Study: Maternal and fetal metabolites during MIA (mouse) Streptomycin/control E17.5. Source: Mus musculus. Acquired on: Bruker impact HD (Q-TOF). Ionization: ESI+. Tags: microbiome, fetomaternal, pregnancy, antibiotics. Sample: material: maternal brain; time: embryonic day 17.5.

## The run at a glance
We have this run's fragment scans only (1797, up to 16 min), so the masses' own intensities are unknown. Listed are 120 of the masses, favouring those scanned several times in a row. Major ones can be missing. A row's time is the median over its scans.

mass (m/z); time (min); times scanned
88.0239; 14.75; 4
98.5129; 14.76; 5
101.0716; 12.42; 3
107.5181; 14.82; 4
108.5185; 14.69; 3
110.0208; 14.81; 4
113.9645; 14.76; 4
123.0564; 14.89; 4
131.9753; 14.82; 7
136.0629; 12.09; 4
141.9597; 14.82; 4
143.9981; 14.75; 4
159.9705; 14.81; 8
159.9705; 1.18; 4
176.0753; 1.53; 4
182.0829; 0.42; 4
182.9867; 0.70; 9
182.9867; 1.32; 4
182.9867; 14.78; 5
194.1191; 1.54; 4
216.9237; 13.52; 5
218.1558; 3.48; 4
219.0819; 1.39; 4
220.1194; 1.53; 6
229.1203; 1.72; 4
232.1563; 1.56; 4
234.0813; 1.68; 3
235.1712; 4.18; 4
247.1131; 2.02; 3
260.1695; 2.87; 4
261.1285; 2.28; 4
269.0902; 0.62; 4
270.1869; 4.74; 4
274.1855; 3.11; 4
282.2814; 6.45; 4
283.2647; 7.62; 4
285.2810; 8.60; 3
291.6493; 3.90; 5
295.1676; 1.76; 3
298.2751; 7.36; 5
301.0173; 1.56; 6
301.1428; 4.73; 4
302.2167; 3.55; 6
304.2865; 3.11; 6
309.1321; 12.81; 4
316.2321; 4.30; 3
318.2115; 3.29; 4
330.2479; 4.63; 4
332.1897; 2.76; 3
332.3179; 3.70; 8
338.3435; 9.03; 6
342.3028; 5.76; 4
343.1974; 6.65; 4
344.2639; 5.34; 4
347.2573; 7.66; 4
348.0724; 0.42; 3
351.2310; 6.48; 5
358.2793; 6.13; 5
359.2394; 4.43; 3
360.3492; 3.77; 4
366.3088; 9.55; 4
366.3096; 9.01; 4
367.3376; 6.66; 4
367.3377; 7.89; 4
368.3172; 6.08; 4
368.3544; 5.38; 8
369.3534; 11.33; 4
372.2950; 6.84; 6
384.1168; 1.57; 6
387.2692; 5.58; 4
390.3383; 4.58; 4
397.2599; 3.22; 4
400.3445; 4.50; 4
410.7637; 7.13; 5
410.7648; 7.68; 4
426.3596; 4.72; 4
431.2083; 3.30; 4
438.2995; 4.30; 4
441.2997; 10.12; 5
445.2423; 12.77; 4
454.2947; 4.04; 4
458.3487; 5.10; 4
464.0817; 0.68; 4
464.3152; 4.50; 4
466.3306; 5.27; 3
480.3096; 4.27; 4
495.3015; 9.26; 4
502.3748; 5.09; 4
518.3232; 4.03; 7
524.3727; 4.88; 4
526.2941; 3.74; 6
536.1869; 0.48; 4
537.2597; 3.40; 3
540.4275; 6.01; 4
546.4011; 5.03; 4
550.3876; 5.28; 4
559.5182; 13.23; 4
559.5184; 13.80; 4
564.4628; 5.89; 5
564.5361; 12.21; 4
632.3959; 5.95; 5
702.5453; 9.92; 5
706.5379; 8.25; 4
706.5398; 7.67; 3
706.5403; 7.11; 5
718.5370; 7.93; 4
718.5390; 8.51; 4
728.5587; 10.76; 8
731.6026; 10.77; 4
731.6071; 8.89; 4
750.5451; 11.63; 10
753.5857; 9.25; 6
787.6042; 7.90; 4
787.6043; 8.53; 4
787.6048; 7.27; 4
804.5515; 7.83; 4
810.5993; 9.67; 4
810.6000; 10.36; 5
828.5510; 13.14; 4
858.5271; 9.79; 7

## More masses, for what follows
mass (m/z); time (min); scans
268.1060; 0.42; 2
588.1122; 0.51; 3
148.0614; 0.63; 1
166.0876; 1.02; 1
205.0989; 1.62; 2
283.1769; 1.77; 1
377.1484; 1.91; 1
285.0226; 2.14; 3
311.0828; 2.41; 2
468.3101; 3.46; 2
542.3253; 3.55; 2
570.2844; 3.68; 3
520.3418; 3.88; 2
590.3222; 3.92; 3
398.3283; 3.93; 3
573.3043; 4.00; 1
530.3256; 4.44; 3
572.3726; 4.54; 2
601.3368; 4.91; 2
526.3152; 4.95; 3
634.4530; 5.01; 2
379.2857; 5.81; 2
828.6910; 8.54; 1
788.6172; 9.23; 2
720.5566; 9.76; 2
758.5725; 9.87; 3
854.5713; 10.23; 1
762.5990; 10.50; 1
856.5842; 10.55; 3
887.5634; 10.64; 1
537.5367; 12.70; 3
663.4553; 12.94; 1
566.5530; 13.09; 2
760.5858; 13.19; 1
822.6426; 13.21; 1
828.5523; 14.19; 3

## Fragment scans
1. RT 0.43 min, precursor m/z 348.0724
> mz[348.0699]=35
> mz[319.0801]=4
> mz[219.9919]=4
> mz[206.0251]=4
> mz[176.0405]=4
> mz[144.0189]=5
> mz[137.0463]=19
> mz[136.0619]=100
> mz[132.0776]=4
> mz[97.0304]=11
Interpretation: adenosine 5'-monophosphate, Nc1ncnc2c1ncn2C1OC(COP(=O)(O)O)C(O)C1O or a close isomer (C10H14N5O7P, [M+H]+).
Peaks:
348.0699 C10H15N5O7P+ precursor
137.0463 C5H5N4O+
132.0776 C4H10N3O2+
Ranked candidates for C10H14N5O7P [M+H]+:
48% adenosine 5'-monophosphate, Nc1ncnc2c1ncn2C1OC(COP(=O)(O)O)C(O)C1O
11% 7-(5-O-phosphono-ribofuranosyl)-7H-purin-2-amine, N=c1nc2ncn(C3OC(COP(=O)(O)O)C(O)C3O)c2c[nH]1
9% 2'-Adenylic acid, Nc1ncnc2c1ncn2C1OC(CO)C(O)C1OP(=O)(O)O
5% 3'-AMP, Nc1ncnc2c1ncn2C1OC(CO)C(OP(=O)(O)O)C1O
5% Nc1ncnc2c1ncn2C1(O)OCC(OCP(=O)(O)O)C1O
22% other

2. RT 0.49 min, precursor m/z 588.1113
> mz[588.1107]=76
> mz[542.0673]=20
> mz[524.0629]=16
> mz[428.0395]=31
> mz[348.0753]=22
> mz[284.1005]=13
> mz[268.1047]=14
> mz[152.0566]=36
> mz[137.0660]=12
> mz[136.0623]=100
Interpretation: [M+H]+ of C17H27N5O14P2; a weak lead is CCOC1OC(COP(=O)(O)OP(=O)(O)OCC2OC(n3cnc4c(N)ncnc43)C(O)C2O)C(O)C1O or something close to it. Likely class: Purine nucleotides.
Peaks:
588.1107 C17H28N5O14P2+ precursor
524.0629 C15H20N5O12P2+
136.0623 C5H6N5+

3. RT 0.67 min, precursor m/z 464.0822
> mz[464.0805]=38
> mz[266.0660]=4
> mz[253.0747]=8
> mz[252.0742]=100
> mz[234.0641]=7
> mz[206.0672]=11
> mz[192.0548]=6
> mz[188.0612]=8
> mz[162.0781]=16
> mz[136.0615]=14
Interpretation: Formula C14H18N5O11P, ion [M+H]+. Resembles 2-[[9-[(2S,3S,4R,5R)-3,4-dihydroxy-5-(phosphonooxymethyl)oxolan-2-yl]purin-6-yl]amino]butanedioic acid (O=C(O)CC(Nc1ncnc2c1ncn2C1OC(COP(=O)(O)O)C(O)C1O)C(=O)O) but not peak for peak; possibly an isomer. Class: Nucleosides, nucleotides, and analogues / Purine nucleotides.
Peaks:
464.0805 C14H19N5O11P+ precursor
192.0548 C5H11N3O3P+
162.0781 C7H8N5+

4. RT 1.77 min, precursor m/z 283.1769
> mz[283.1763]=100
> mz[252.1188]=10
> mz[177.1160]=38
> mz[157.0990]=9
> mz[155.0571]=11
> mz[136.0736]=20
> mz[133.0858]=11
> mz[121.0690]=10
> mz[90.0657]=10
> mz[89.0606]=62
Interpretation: Tentatively Hexaethylene glycol, OCCOCCOCCOCCOCCOCCO (C12H26O7, [M+H]+).

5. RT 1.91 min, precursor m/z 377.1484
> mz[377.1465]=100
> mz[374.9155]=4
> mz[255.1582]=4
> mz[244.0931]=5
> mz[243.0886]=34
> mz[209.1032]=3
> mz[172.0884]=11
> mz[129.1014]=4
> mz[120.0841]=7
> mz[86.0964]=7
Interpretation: Tentatively Riboflavin, Cc1cc2nc3c(=O)[nH]c(=O)nc-3n(CC(O)C(O)C(O)CO)c2cc1C (C17H20N4O6, [M+H]+). Likely class: Pteridines and derivatives.
Peaks:
377.1465 C17H21N4O6+ precursor
172.0884 C10H10N3+
86.0964 C5H12N+
Ranked candidates for C17H20N4O6 [M+H]+:
56% Riboflavin, Cc1cc2nc3c(=O)[nH]c(=O)nc-3n(CC(O)C(O)C(O)CO)c2cc1C
4% Cc1ccc2c(nc3c(=O)[nH]c(=O)nc-3n2CC(O)C(O)C(O)CO)c1C
40% other

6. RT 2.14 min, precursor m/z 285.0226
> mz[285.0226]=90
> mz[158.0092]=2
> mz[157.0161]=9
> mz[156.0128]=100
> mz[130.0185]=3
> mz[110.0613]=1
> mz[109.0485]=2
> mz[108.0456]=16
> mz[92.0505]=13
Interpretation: Neutral formula C10H9ClN4O2S ([M+H]+); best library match Sulfachloropyridazine, SMILES S(=O)(=O)(Nc1ccc(Cl)nn1)c1ccc(N)cc1. Ambiguous: Sulfaclozine (Nc1ccc(S(=O)(=O)Nc2cncc(Cl)n2)cc1) fits too. (Benzenoids / Benzene and substituted derivatives).
Peaks:
285.0226 C10H10ClN4O2S+ precursor
156.0128 C6H6NO2S+
110.0613 C6H8NO+
108.0456 C6H6NO+
92.0505 C6H6N+

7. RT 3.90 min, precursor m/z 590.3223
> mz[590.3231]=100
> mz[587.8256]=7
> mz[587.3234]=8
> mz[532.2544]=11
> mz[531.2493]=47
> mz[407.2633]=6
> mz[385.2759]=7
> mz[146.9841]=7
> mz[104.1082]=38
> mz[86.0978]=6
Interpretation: Likely the lipid LPC 22:6 (C30H50NO7P, [M+Na]+).
Peaks:
590.3231 C30H50NNaO7P+ precursor
531.2493 C27H41NaO7P+ (C3H9N lost)
146.9841 C4H4O4P+
104.1082 C5H14NO+
86.0978 C5H12N+

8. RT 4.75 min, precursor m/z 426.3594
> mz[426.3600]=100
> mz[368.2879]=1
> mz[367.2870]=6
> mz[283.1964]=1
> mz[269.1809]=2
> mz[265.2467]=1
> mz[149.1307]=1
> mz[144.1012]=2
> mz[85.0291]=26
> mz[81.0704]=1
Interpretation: Level 3: CAR 18:1 | C25H47NO4 | [M+H]+. Double-bond position and branching are not determined.
Peaks:
426.3600 C25H48NO4+ precursor
367.2870 C22H39O4+ (C3H9N lost)
85.0291 C4H5O2+

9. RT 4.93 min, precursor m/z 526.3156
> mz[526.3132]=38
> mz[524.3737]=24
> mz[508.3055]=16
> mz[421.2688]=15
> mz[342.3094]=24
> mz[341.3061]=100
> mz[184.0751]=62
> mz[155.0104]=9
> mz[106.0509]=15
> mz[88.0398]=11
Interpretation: [M+H]+ of LPS 18:0, C24H48NO9P.
Peaks:
526.3132 C24H49NO9P+ precursor
508.3055 C24H47NO8P+ (H2O lost)
341.3061 C21H41O3+
184.0751 C5H15NO4P+
155.0104 C3H8O5P+
106.0509 C3H8NO3+
88.0398 C3H6NO2+

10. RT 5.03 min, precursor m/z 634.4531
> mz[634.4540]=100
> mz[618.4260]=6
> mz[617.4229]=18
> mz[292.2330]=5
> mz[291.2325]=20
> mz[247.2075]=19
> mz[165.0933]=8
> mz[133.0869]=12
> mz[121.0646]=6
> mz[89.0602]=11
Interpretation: Nonoxynol-9, CCCCCCCCCc1ccc(OCCOCCOCCOCCOCCOCCOCCOCCOCCO)cc1 or a close isomer (C33H60O10, [M+NH4]+).
Peaks:
634.4540 C33H64NO10+ precursor
291.2325 C19H31O2+
247.2075 C17H27O+
133.0869 C6H13O3+
121.0646 C8H9O+
89.0602 C4H9O2+
Ranked candidates for C33H60O10 [M+NH4]+:
31% Nonoxynol-9, CCCCCCCCCc1ccc(OCCOCCOCCOCCOCCOCCOCCOCCOCCO)cc1
8% CCCCCCC(C)(C)c1ccc(OCCOCCOCCOCCOCCOCCOCCOCCOCCO)cc1
4% CCC(C)CC(C)(CC)c1ccc(OCCOCCOCCOCCOCCOCCOCCOCCOCCO)cc1
57% other

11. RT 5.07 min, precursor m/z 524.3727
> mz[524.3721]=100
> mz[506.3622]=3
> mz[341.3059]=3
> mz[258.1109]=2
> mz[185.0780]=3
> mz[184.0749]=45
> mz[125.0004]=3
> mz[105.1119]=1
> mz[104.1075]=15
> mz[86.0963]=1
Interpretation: lysophosphatidylcholine; LPC 18:0; C26H54NO7P; [M+H]+. The spectrum gives chain length, not branching or attachment site.
Peaks:
524.3721 C26H55NO7P+ precursor
506.3622 C26H53NO6P+ (H2O lost)
341.3059 C21H41O3+
184.0749 C5H15NO4P+
125.0004 C2H6O4P+
104.1075 C5H14NO+

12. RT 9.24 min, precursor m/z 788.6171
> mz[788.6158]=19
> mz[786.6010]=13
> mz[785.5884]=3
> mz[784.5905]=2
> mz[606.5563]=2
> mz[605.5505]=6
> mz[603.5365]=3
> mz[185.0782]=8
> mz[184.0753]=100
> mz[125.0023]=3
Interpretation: Fragments are those of a phosphatidylcholine. Mass fits PC 36:1, C44H86NO8P, as [M+H]+. Only the total of carbons and double bonds is known.
Peaks:
788.6158 C44H87NO8P+ precursor
605.5505 C39H73O4+
184.0753 C5H15NO4P+

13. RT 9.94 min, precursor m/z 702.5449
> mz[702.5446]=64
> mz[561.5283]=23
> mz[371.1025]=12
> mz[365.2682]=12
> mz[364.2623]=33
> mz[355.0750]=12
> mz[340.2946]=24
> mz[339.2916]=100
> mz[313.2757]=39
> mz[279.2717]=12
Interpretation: [M+H]+ of PE O-34:2, C39H76NO7P.
Peaks:
702.5446 C39H77NO7P+ precursor
561.5283 C37H69O3+
364.2623 C18H39NO4P+
339.2916 C21H39O3+
313.2757 C19H37O3+

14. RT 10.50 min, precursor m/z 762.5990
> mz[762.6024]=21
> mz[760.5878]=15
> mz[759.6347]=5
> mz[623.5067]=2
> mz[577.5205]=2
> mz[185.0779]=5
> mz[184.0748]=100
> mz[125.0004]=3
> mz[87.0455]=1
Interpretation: Lipid: PC 34:0 (C42H84NO8P, [M+H]+).
Peaks:
762.6024 C42H85NO8P+ precursor
184.0748 C5H15NO4P+

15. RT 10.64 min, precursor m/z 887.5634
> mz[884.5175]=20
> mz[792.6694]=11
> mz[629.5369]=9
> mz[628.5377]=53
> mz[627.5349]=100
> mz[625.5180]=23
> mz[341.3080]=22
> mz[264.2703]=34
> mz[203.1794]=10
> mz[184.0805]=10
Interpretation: Likely the lipid PI 38:4 (C47H83O13P, [M+H]+).
Peaks:
627.5349 C41H71O4+
341.3080 C21H41O3+
203.1794 C15H23+

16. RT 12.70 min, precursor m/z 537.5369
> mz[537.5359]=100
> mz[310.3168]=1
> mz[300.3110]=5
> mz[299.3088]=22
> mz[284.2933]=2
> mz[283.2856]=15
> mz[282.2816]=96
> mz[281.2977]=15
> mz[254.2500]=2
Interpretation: [M+H]+ of C34H68N2O2; a weak lead is N-[2-(hexadecanoylamino)ethyl]hexadecanamide, CCCCCCCCCCCCCCCC(=O)NCCNC(=O)CCCCCCCCCCCCCCC or something close to it. Likely class: Fatty Acyls.
Peaks:
537.5359 C34H69N2O2+ precursor
299.3088 C18H39N2O+
282.2816 C18H36NO+
281.2977 C18H37N2+
Ranked candidates for C34H68N2O2 [M+H]+:
40% N-[2-(hexadecanoylamino)ethyl]hexadecanamide, CCCCCCCCCCCCCCCC(=O)NCCNC(=O)CCCCCCCCCCCCCCC
60% other

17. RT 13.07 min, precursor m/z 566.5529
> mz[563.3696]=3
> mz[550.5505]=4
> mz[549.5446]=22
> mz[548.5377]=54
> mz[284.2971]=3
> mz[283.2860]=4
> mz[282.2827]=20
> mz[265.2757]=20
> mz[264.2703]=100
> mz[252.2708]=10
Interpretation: Fragments are those of a ceramide. Mass fits Cer 18:1;O2/18:0, C36H71NO3, as [M+H]+.
Peaks:
264.2703 C18H34N+
252.2708 C17H34N+

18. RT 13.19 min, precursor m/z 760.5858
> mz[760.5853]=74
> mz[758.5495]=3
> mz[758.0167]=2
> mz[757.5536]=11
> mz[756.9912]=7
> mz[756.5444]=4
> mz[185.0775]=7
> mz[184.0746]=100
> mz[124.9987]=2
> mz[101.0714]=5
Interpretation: Level 3: PC 34:1 | C42H82NO8P | [M+H]+.
Peaks:
760.5853 C42H83NO8P+ precursor
184.0746 C5H15NO4P+

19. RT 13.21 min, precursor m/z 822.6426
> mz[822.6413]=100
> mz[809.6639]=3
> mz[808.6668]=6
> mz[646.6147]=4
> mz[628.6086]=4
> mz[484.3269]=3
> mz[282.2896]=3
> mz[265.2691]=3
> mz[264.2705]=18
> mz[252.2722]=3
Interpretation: [M+Na]+ of HexCer 40:1;O3, C46H89NO9. Another ion of the same compound would help confirm this.
Peaks:
822.6413 C46H89NNaO9+ precursor
646.6147 C40H81NNaO3+
628.6086 C42H78NO2+
264.2705 C18H34N+

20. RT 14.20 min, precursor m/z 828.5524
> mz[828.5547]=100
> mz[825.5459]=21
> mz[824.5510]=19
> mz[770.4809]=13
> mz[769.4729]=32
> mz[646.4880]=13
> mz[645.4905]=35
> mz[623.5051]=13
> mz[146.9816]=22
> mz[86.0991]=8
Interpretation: Likely the lipid PC 38:6 (C46H80NO8P, [M+Na]+).

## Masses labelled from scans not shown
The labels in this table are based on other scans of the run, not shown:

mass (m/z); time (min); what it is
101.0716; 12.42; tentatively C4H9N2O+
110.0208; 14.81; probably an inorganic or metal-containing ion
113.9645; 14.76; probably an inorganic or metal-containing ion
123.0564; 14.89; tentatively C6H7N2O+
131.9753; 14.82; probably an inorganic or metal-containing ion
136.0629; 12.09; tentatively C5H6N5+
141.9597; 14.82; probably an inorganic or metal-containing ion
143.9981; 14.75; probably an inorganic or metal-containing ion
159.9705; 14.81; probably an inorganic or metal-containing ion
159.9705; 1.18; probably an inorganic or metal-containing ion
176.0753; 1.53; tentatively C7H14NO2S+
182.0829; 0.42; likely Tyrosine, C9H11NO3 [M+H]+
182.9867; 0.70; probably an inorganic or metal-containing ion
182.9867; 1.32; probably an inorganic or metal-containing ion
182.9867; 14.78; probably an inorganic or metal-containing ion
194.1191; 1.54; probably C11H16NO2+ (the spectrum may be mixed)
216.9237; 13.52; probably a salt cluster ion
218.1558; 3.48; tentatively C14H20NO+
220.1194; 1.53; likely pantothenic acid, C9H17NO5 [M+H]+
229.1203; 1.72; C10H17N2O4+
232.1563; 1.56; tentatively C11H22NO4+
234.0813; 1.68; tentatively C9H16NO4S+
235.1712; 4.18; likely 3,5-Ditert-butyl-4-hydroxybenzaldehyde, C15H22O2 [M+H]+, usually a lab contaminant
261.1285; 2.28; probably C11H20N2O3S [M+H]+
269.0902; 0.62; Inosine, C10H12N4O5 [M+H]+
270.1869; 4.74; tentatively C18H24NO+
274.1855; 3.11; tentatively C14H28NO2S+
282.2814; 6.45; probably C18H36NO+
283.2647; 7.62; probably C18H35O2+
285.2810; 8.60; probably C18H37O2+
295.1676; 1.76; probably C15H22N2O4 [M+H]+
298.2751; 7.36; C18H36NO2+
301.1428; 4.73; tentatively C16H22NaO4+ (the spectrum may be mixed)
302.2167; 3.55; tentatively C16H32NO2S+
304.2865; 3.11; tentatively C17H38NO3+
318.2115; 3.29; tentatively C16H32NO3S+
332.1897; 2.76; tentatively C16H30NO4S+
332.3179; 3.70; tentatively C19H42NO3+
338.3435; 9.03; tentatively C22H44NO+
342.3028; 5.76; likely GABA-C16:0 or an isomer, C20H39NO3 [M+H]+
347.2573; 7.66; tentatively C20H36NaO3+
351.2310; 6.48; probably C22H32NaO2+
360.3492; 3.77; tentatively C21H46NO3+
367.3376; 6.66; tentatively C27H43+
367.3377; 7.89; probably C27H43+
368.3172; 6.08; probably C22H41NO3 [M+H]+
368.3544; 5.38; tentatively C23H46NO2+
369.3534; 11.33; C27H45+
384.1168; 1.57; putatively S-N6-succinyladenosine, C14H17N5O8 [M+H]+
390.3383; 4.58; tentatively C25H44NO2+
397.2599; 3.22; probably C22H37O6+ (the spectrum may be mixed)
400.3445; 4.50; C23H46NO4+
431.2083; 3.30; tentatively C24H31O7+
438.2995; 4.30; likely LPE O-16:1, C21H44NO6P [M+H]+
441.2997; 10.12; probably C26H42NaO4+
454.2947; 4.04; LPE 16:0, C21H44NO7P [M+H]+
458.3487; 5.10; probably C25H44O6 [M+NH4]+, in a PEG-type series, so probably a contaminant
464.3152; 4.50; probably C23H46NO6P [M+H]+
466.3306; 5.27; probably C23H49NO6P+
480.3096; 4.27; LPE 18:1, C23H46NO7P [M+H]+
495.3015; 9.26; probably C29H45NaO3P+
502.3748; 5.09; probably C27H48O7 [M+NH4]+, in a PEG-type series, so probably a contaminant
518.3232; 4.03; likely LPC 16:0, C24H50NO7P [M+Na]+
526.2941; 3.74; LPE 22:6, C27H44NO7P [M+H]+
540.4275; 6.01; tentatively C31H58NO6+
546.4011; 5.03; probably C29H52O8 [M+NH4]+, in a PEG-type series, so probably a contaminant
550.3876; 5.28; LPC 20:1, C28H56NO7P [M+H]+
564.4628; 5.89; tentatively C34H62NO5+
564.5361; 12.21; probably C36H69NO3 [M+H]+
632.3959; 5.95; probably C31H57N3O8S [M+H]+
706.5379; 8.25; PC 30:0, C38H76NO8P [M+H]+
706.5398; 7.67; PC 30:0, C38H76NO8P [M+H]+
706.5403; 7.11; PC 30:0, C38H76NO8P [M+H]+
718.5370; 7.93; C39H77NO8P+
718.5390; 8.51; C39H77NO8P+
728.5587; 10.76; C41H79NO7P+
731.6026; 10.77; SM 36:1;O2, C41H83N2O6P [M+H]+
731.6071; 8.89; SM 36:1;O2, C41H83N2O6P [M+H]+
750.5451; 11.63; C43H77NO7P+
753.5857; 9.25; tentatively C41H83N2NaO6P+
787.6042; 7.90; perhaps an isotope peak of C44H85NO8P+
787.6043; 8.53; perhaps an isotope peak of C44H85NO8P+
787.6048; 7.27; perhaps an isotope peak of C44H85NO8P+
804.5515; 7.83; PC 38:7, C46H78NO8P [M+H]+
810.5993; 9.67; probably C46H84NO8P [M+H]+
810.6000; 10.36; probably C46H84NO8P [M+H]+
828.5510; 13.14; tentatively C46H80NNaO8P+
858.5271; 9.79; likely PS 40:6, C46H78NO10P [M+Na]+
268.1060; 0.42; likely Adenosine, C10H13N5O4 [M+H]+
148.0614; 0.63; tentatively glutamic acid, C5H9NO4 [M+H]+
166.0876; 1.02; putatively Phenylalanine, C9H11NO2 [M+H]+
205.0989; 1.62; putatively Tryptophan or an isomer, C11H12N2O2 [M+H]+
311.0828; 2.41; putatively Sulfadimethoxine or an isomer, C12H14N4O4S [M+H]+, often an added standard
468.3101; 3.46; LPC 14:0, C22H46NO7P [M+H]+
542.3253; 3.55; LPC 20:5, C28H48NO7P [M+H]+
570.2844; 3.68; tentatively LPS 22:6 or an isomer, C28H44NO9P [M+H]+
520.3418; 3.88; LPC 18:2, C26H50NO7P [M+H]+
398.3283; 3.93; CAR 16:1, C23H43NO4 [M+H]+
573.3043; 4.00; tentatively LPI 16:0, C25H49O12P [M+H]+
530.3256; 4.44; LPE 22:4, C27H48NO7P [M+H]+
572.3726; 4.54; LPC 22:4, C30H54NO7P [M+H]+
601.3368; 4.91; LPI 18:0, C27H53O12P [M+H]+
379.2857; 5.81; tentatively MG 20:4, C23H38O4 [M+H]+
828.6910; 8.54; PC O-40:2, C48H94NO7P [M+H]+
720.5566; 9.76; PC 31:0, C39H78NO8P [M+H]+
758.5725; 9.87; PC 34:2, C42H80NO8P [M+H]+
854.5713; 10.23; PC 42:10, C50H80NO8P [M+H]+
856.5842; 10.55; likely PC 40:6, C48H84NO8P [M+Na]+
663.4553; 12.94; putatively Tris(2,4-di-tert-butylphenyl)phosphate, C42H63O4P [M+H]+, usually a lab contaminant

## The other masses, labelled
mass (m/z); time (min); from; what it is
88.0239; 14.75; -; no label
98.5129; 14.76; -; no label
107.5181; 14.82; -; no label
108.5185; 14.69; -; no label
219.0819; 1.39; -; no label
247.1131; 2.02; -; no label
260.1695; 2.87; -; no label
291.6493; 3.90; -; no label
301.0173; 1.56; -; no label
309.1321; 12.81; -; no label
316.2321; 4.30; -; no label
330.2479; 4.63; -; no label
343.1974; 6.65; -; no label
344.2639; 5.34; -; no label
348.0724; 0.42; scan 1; adenosine 5'-monophosphate or an isomer, C10H14N5O7P [M+H]+
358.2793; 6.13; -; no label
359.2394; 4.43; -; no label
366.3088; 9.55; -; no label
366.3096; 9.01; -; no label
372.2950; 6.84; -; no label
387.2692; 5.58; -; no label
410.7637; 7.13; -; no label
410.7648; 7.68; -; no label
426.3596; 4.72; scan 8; CAR 18:1, C25H47NO4 [M+H]+
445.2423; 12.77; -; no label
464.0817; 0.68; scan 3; tentatively 2-[[9-[(2S,3S,4R,5R)-3,4-dihydroxy-5-(phosphonooxymethyl)oxolan-2-yl]purin-6-yl]amino]butanedioic acid or an isomer, C14H18N5O11P [M+H]+
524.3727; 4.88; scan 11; LPC 18:0, C26H54NO7P [M+H]+
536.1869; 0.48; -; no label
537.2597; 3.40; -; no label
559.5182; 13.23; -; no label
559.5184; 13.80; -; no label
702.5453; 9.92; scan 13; PE O-34:2, C39H76NO7P [M+H]+
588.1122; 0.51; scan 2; tentatively CCOC1OC(COP(=O)(O)OP(=O)(O)OCC2OC(n3cnc4c(N)ncnc43)C(O)C2O)C(O)C1O or an isomer, C17H27N5O14P2 [M+H]+
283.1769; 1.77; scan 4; tentatively Hexaethylene glycol, C12H26O7 [M+H]+, usually a lab contaminant
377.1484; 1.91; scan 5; tentatively Riboflavin, C17H20N4O6 [M+H]+
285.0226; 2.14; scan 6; putatively Sulfachloropyridazine or an isomer, C10H9ClN4O2S [M+H]+, often an added standard
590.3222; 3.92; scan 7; likely LPC 22:6, C30H50NO7P [M+Na]+
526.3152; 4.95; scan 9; LPS 18:0, C24H48NO9P [M+H]+
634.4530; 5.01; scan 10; Nonoxynol-9 or an isomer, C33H60O10 [M+NH4]+, usually a lab contaminant
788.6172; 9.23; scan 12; PC 36:1, C44H86NO8P [M+H]+
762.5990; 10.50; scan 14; PC 34:0, C42H84NO8P [M+H]+
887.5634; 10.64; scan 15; likely PI 38:4, C47H83O13P [M+H]+
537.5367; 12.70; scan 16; tentatively N-[2-(hexadecanoylamino)ethyl]hexadecanamide or an isomer, C34H68N2O2 [M+H]+, usually a lab contaminant
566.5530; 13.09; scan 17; Cer 18:1;O2/18:0, C36H71NO3 [M+H]+
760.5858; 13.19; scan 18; PC 34:1, C42H82NO8P [M+H]+
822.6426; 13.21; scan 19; likely HexCer 40:1;O3, C46H89NO9 [M+Na]+
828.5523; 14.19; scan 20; likely PC 38:6, C46H80NO8P [M+Na]+

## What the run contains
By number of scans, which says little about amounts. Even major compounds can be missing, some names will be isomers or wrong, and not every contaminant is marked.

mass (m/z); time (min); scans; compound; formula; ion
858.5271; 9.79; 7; likely PS 40:6; C46H78NO10P; [M+Na]+
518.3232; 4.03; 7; likely LPC 16:0; C24H50NO7P; [M+Na]+
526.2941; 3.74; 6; LPE 22:6; C27H44NO7P; [M+H]+
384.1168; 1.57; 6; putatively S-N6-succinyladenosine; C14H17N5O8; [M+H]+
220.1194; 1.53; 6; likely pantothenic acid; C9H17NO5; [M+H]+
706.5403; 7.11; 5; PC 30:0; C38H76NO8P; [M+H]+
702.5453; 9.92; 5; PE O-34:2; C39H76NO7P; [M+H]+
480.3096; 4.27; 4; LPE 18:1; C23H46NO7P; [M+H]+
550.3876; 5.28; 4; LPC 20:1; C28H56NO7P; [M+H]+
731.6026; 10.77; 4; SM 36:1;O2; C41H83N2O6P; [M+H]+
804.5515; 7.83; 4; PC 38:7; C46H78NO8P; [M+H]+
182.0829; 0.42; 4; likely Tyrosine; C9H11NO3; [M+H]+
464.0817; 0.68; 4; tentatively 2-[[9-[(2S,3S,4R,5R)-3,4-dihydroxy-5-(phosphonooxymethyl)oxolan-2-yl]purin-6-yl]amino]butanedioic acid or an isomer; C14H18N5O11P; [M+H]+
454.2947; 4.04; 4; LPE 16:0; C21H44NO7P; [M+H]+
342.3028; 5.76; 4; likely GABA-C16:0 or an isomer; C20H39NO3; [M+H]+
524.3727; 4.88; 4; LPC 18:0; C26H54NO7P; [M+H]+
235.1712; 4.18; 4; likely 3,5-Ditert-butyl-4-hydroxybenzaldehyde, usually a lab contaminant; C15H22O2; [M+H]+
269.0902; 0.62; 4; Inosine; C10H12N4O5; [M+H]+
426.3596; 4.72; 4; CAR 18:1; C25H47NO4; [M+H]+
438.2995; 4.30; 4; likely LPE O-16:1; C21H44NO6P; [M+H]+
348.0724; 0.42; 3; adenosine 5'-monophosphate or an isomer; C10H14N5O7P; [M+H]+
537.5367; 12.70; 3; tentatively N-[2-(hexadecanoylamino)ethyl]hexadecanamide or an isomer, usually a lab contaminant; C34H68N2O2; [M+H]+
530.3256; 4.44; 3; LPE 22:4; C27H48NO7P; [M+H]+
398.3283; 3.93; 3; CAR 16:1; C23H43NO4; [M+H]+
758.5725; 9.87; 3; PC 34:2; C42H80NO8P; [M+H]+
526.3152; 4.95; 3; LPS 18:0; C24H48NO9P; [M+H]+
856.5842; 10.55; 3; likely PC 40:6; C48H84NO8P; [M+Na]+
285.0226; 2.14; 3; putatively Sulfachloropyridazine or an isomer, often an added standard; C10H9ClN4O2S; [M+H]+
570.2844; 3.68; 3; tentatively LPS 22:6 or an isomer; C28H44NO9P; [M+H]+
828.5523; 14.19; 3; likely PC 38:6; C46H80NO8P; [M+Na]+
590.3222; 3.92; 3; likely LPC 22:6; C30H50NO7P; [M+Na]+
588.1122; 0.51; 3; tentatively CCOC1OC(COP(=O)(O)OP(=O)(O)OCC2OC(n3cnc4c(N)ncnc43)C(O)C2O)C(O)C1O or an isomer; C17H27N5O14P2; [M+H]+
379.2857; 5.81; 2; tentatively MG 20:4; C23H38O4; [M+H]+
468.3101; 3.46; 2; LPC 14:0; C22H46NO7P; [M+H]+
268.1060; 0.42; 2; likely Adenosine; C10H13N5O4; [M+H]+
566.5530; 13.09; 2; Cer 18:1;O2/18:0; C36H71NO3; [M+H]+
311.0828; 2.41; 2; putatively Sulfadimethoxine or an isomer, often an added standard; C12H14N4O4S; [M+H]+
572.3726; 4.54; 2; LPC 22:4; C30H54NO7P; [M+H]+
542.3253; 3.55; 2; LPC 20:5; C28H48NO7P; [M+H]+
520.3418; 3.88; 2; LPC 18:2; C26H50NO7P; [M+H]+
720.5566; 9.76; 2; PC 31:0; C39H78NO8P; [M+H]+
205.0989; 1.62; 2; putatively Tryptophan or an isomer; C11H12N2O2; [M+H]+
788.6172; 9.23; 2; PC 36:1; C44H86NO8P; [M+H]+
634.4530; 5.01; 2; Nonoxynol-9 or an isomer, usually a lab contaminant; C33H60O10; [M+NH4]+
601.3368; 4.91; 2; LPI 18:0; C27H53O12P; [M+H]+
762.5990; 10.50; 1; PC 34:0; C42H84NO8P; [M+H]+
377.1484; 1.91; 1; tentatively Riboflavin; C17H20N4O6; [M+H]+
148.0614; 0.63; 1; tentatively glutamic acid; C5H9NO4; [M+H]+
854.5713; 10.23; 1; PC 42:10; C50H80NO8P; [M+H]+
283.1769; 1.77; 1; tentatively Hexaethylene glycol, usually a lab contaminant; C12H26O7; [M+H]+
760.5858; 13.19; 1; PC 34:1; C42H82NO8P; [M+H]+
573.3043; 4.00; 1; tentatively LPI 16:0; C25H49O12P; [M+H]+
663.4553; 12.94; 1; putatively Tris(2,4-di-tert-butylphenyl)phosphate, usually a lab contaminant; C42H63O4P; [M+H]+
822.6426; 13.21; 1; likely HexCer 40:1;O3; C46H89NO9; [M+Na]+
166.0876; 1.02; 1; putatively Phenylalanine; C9H11NO2; [M+H]+
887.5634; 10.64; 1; likely PI 38:4; C47H83O13P; [M+H]+
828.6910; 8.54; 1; PC O-40:2; C48H94NO7P; [M+H]+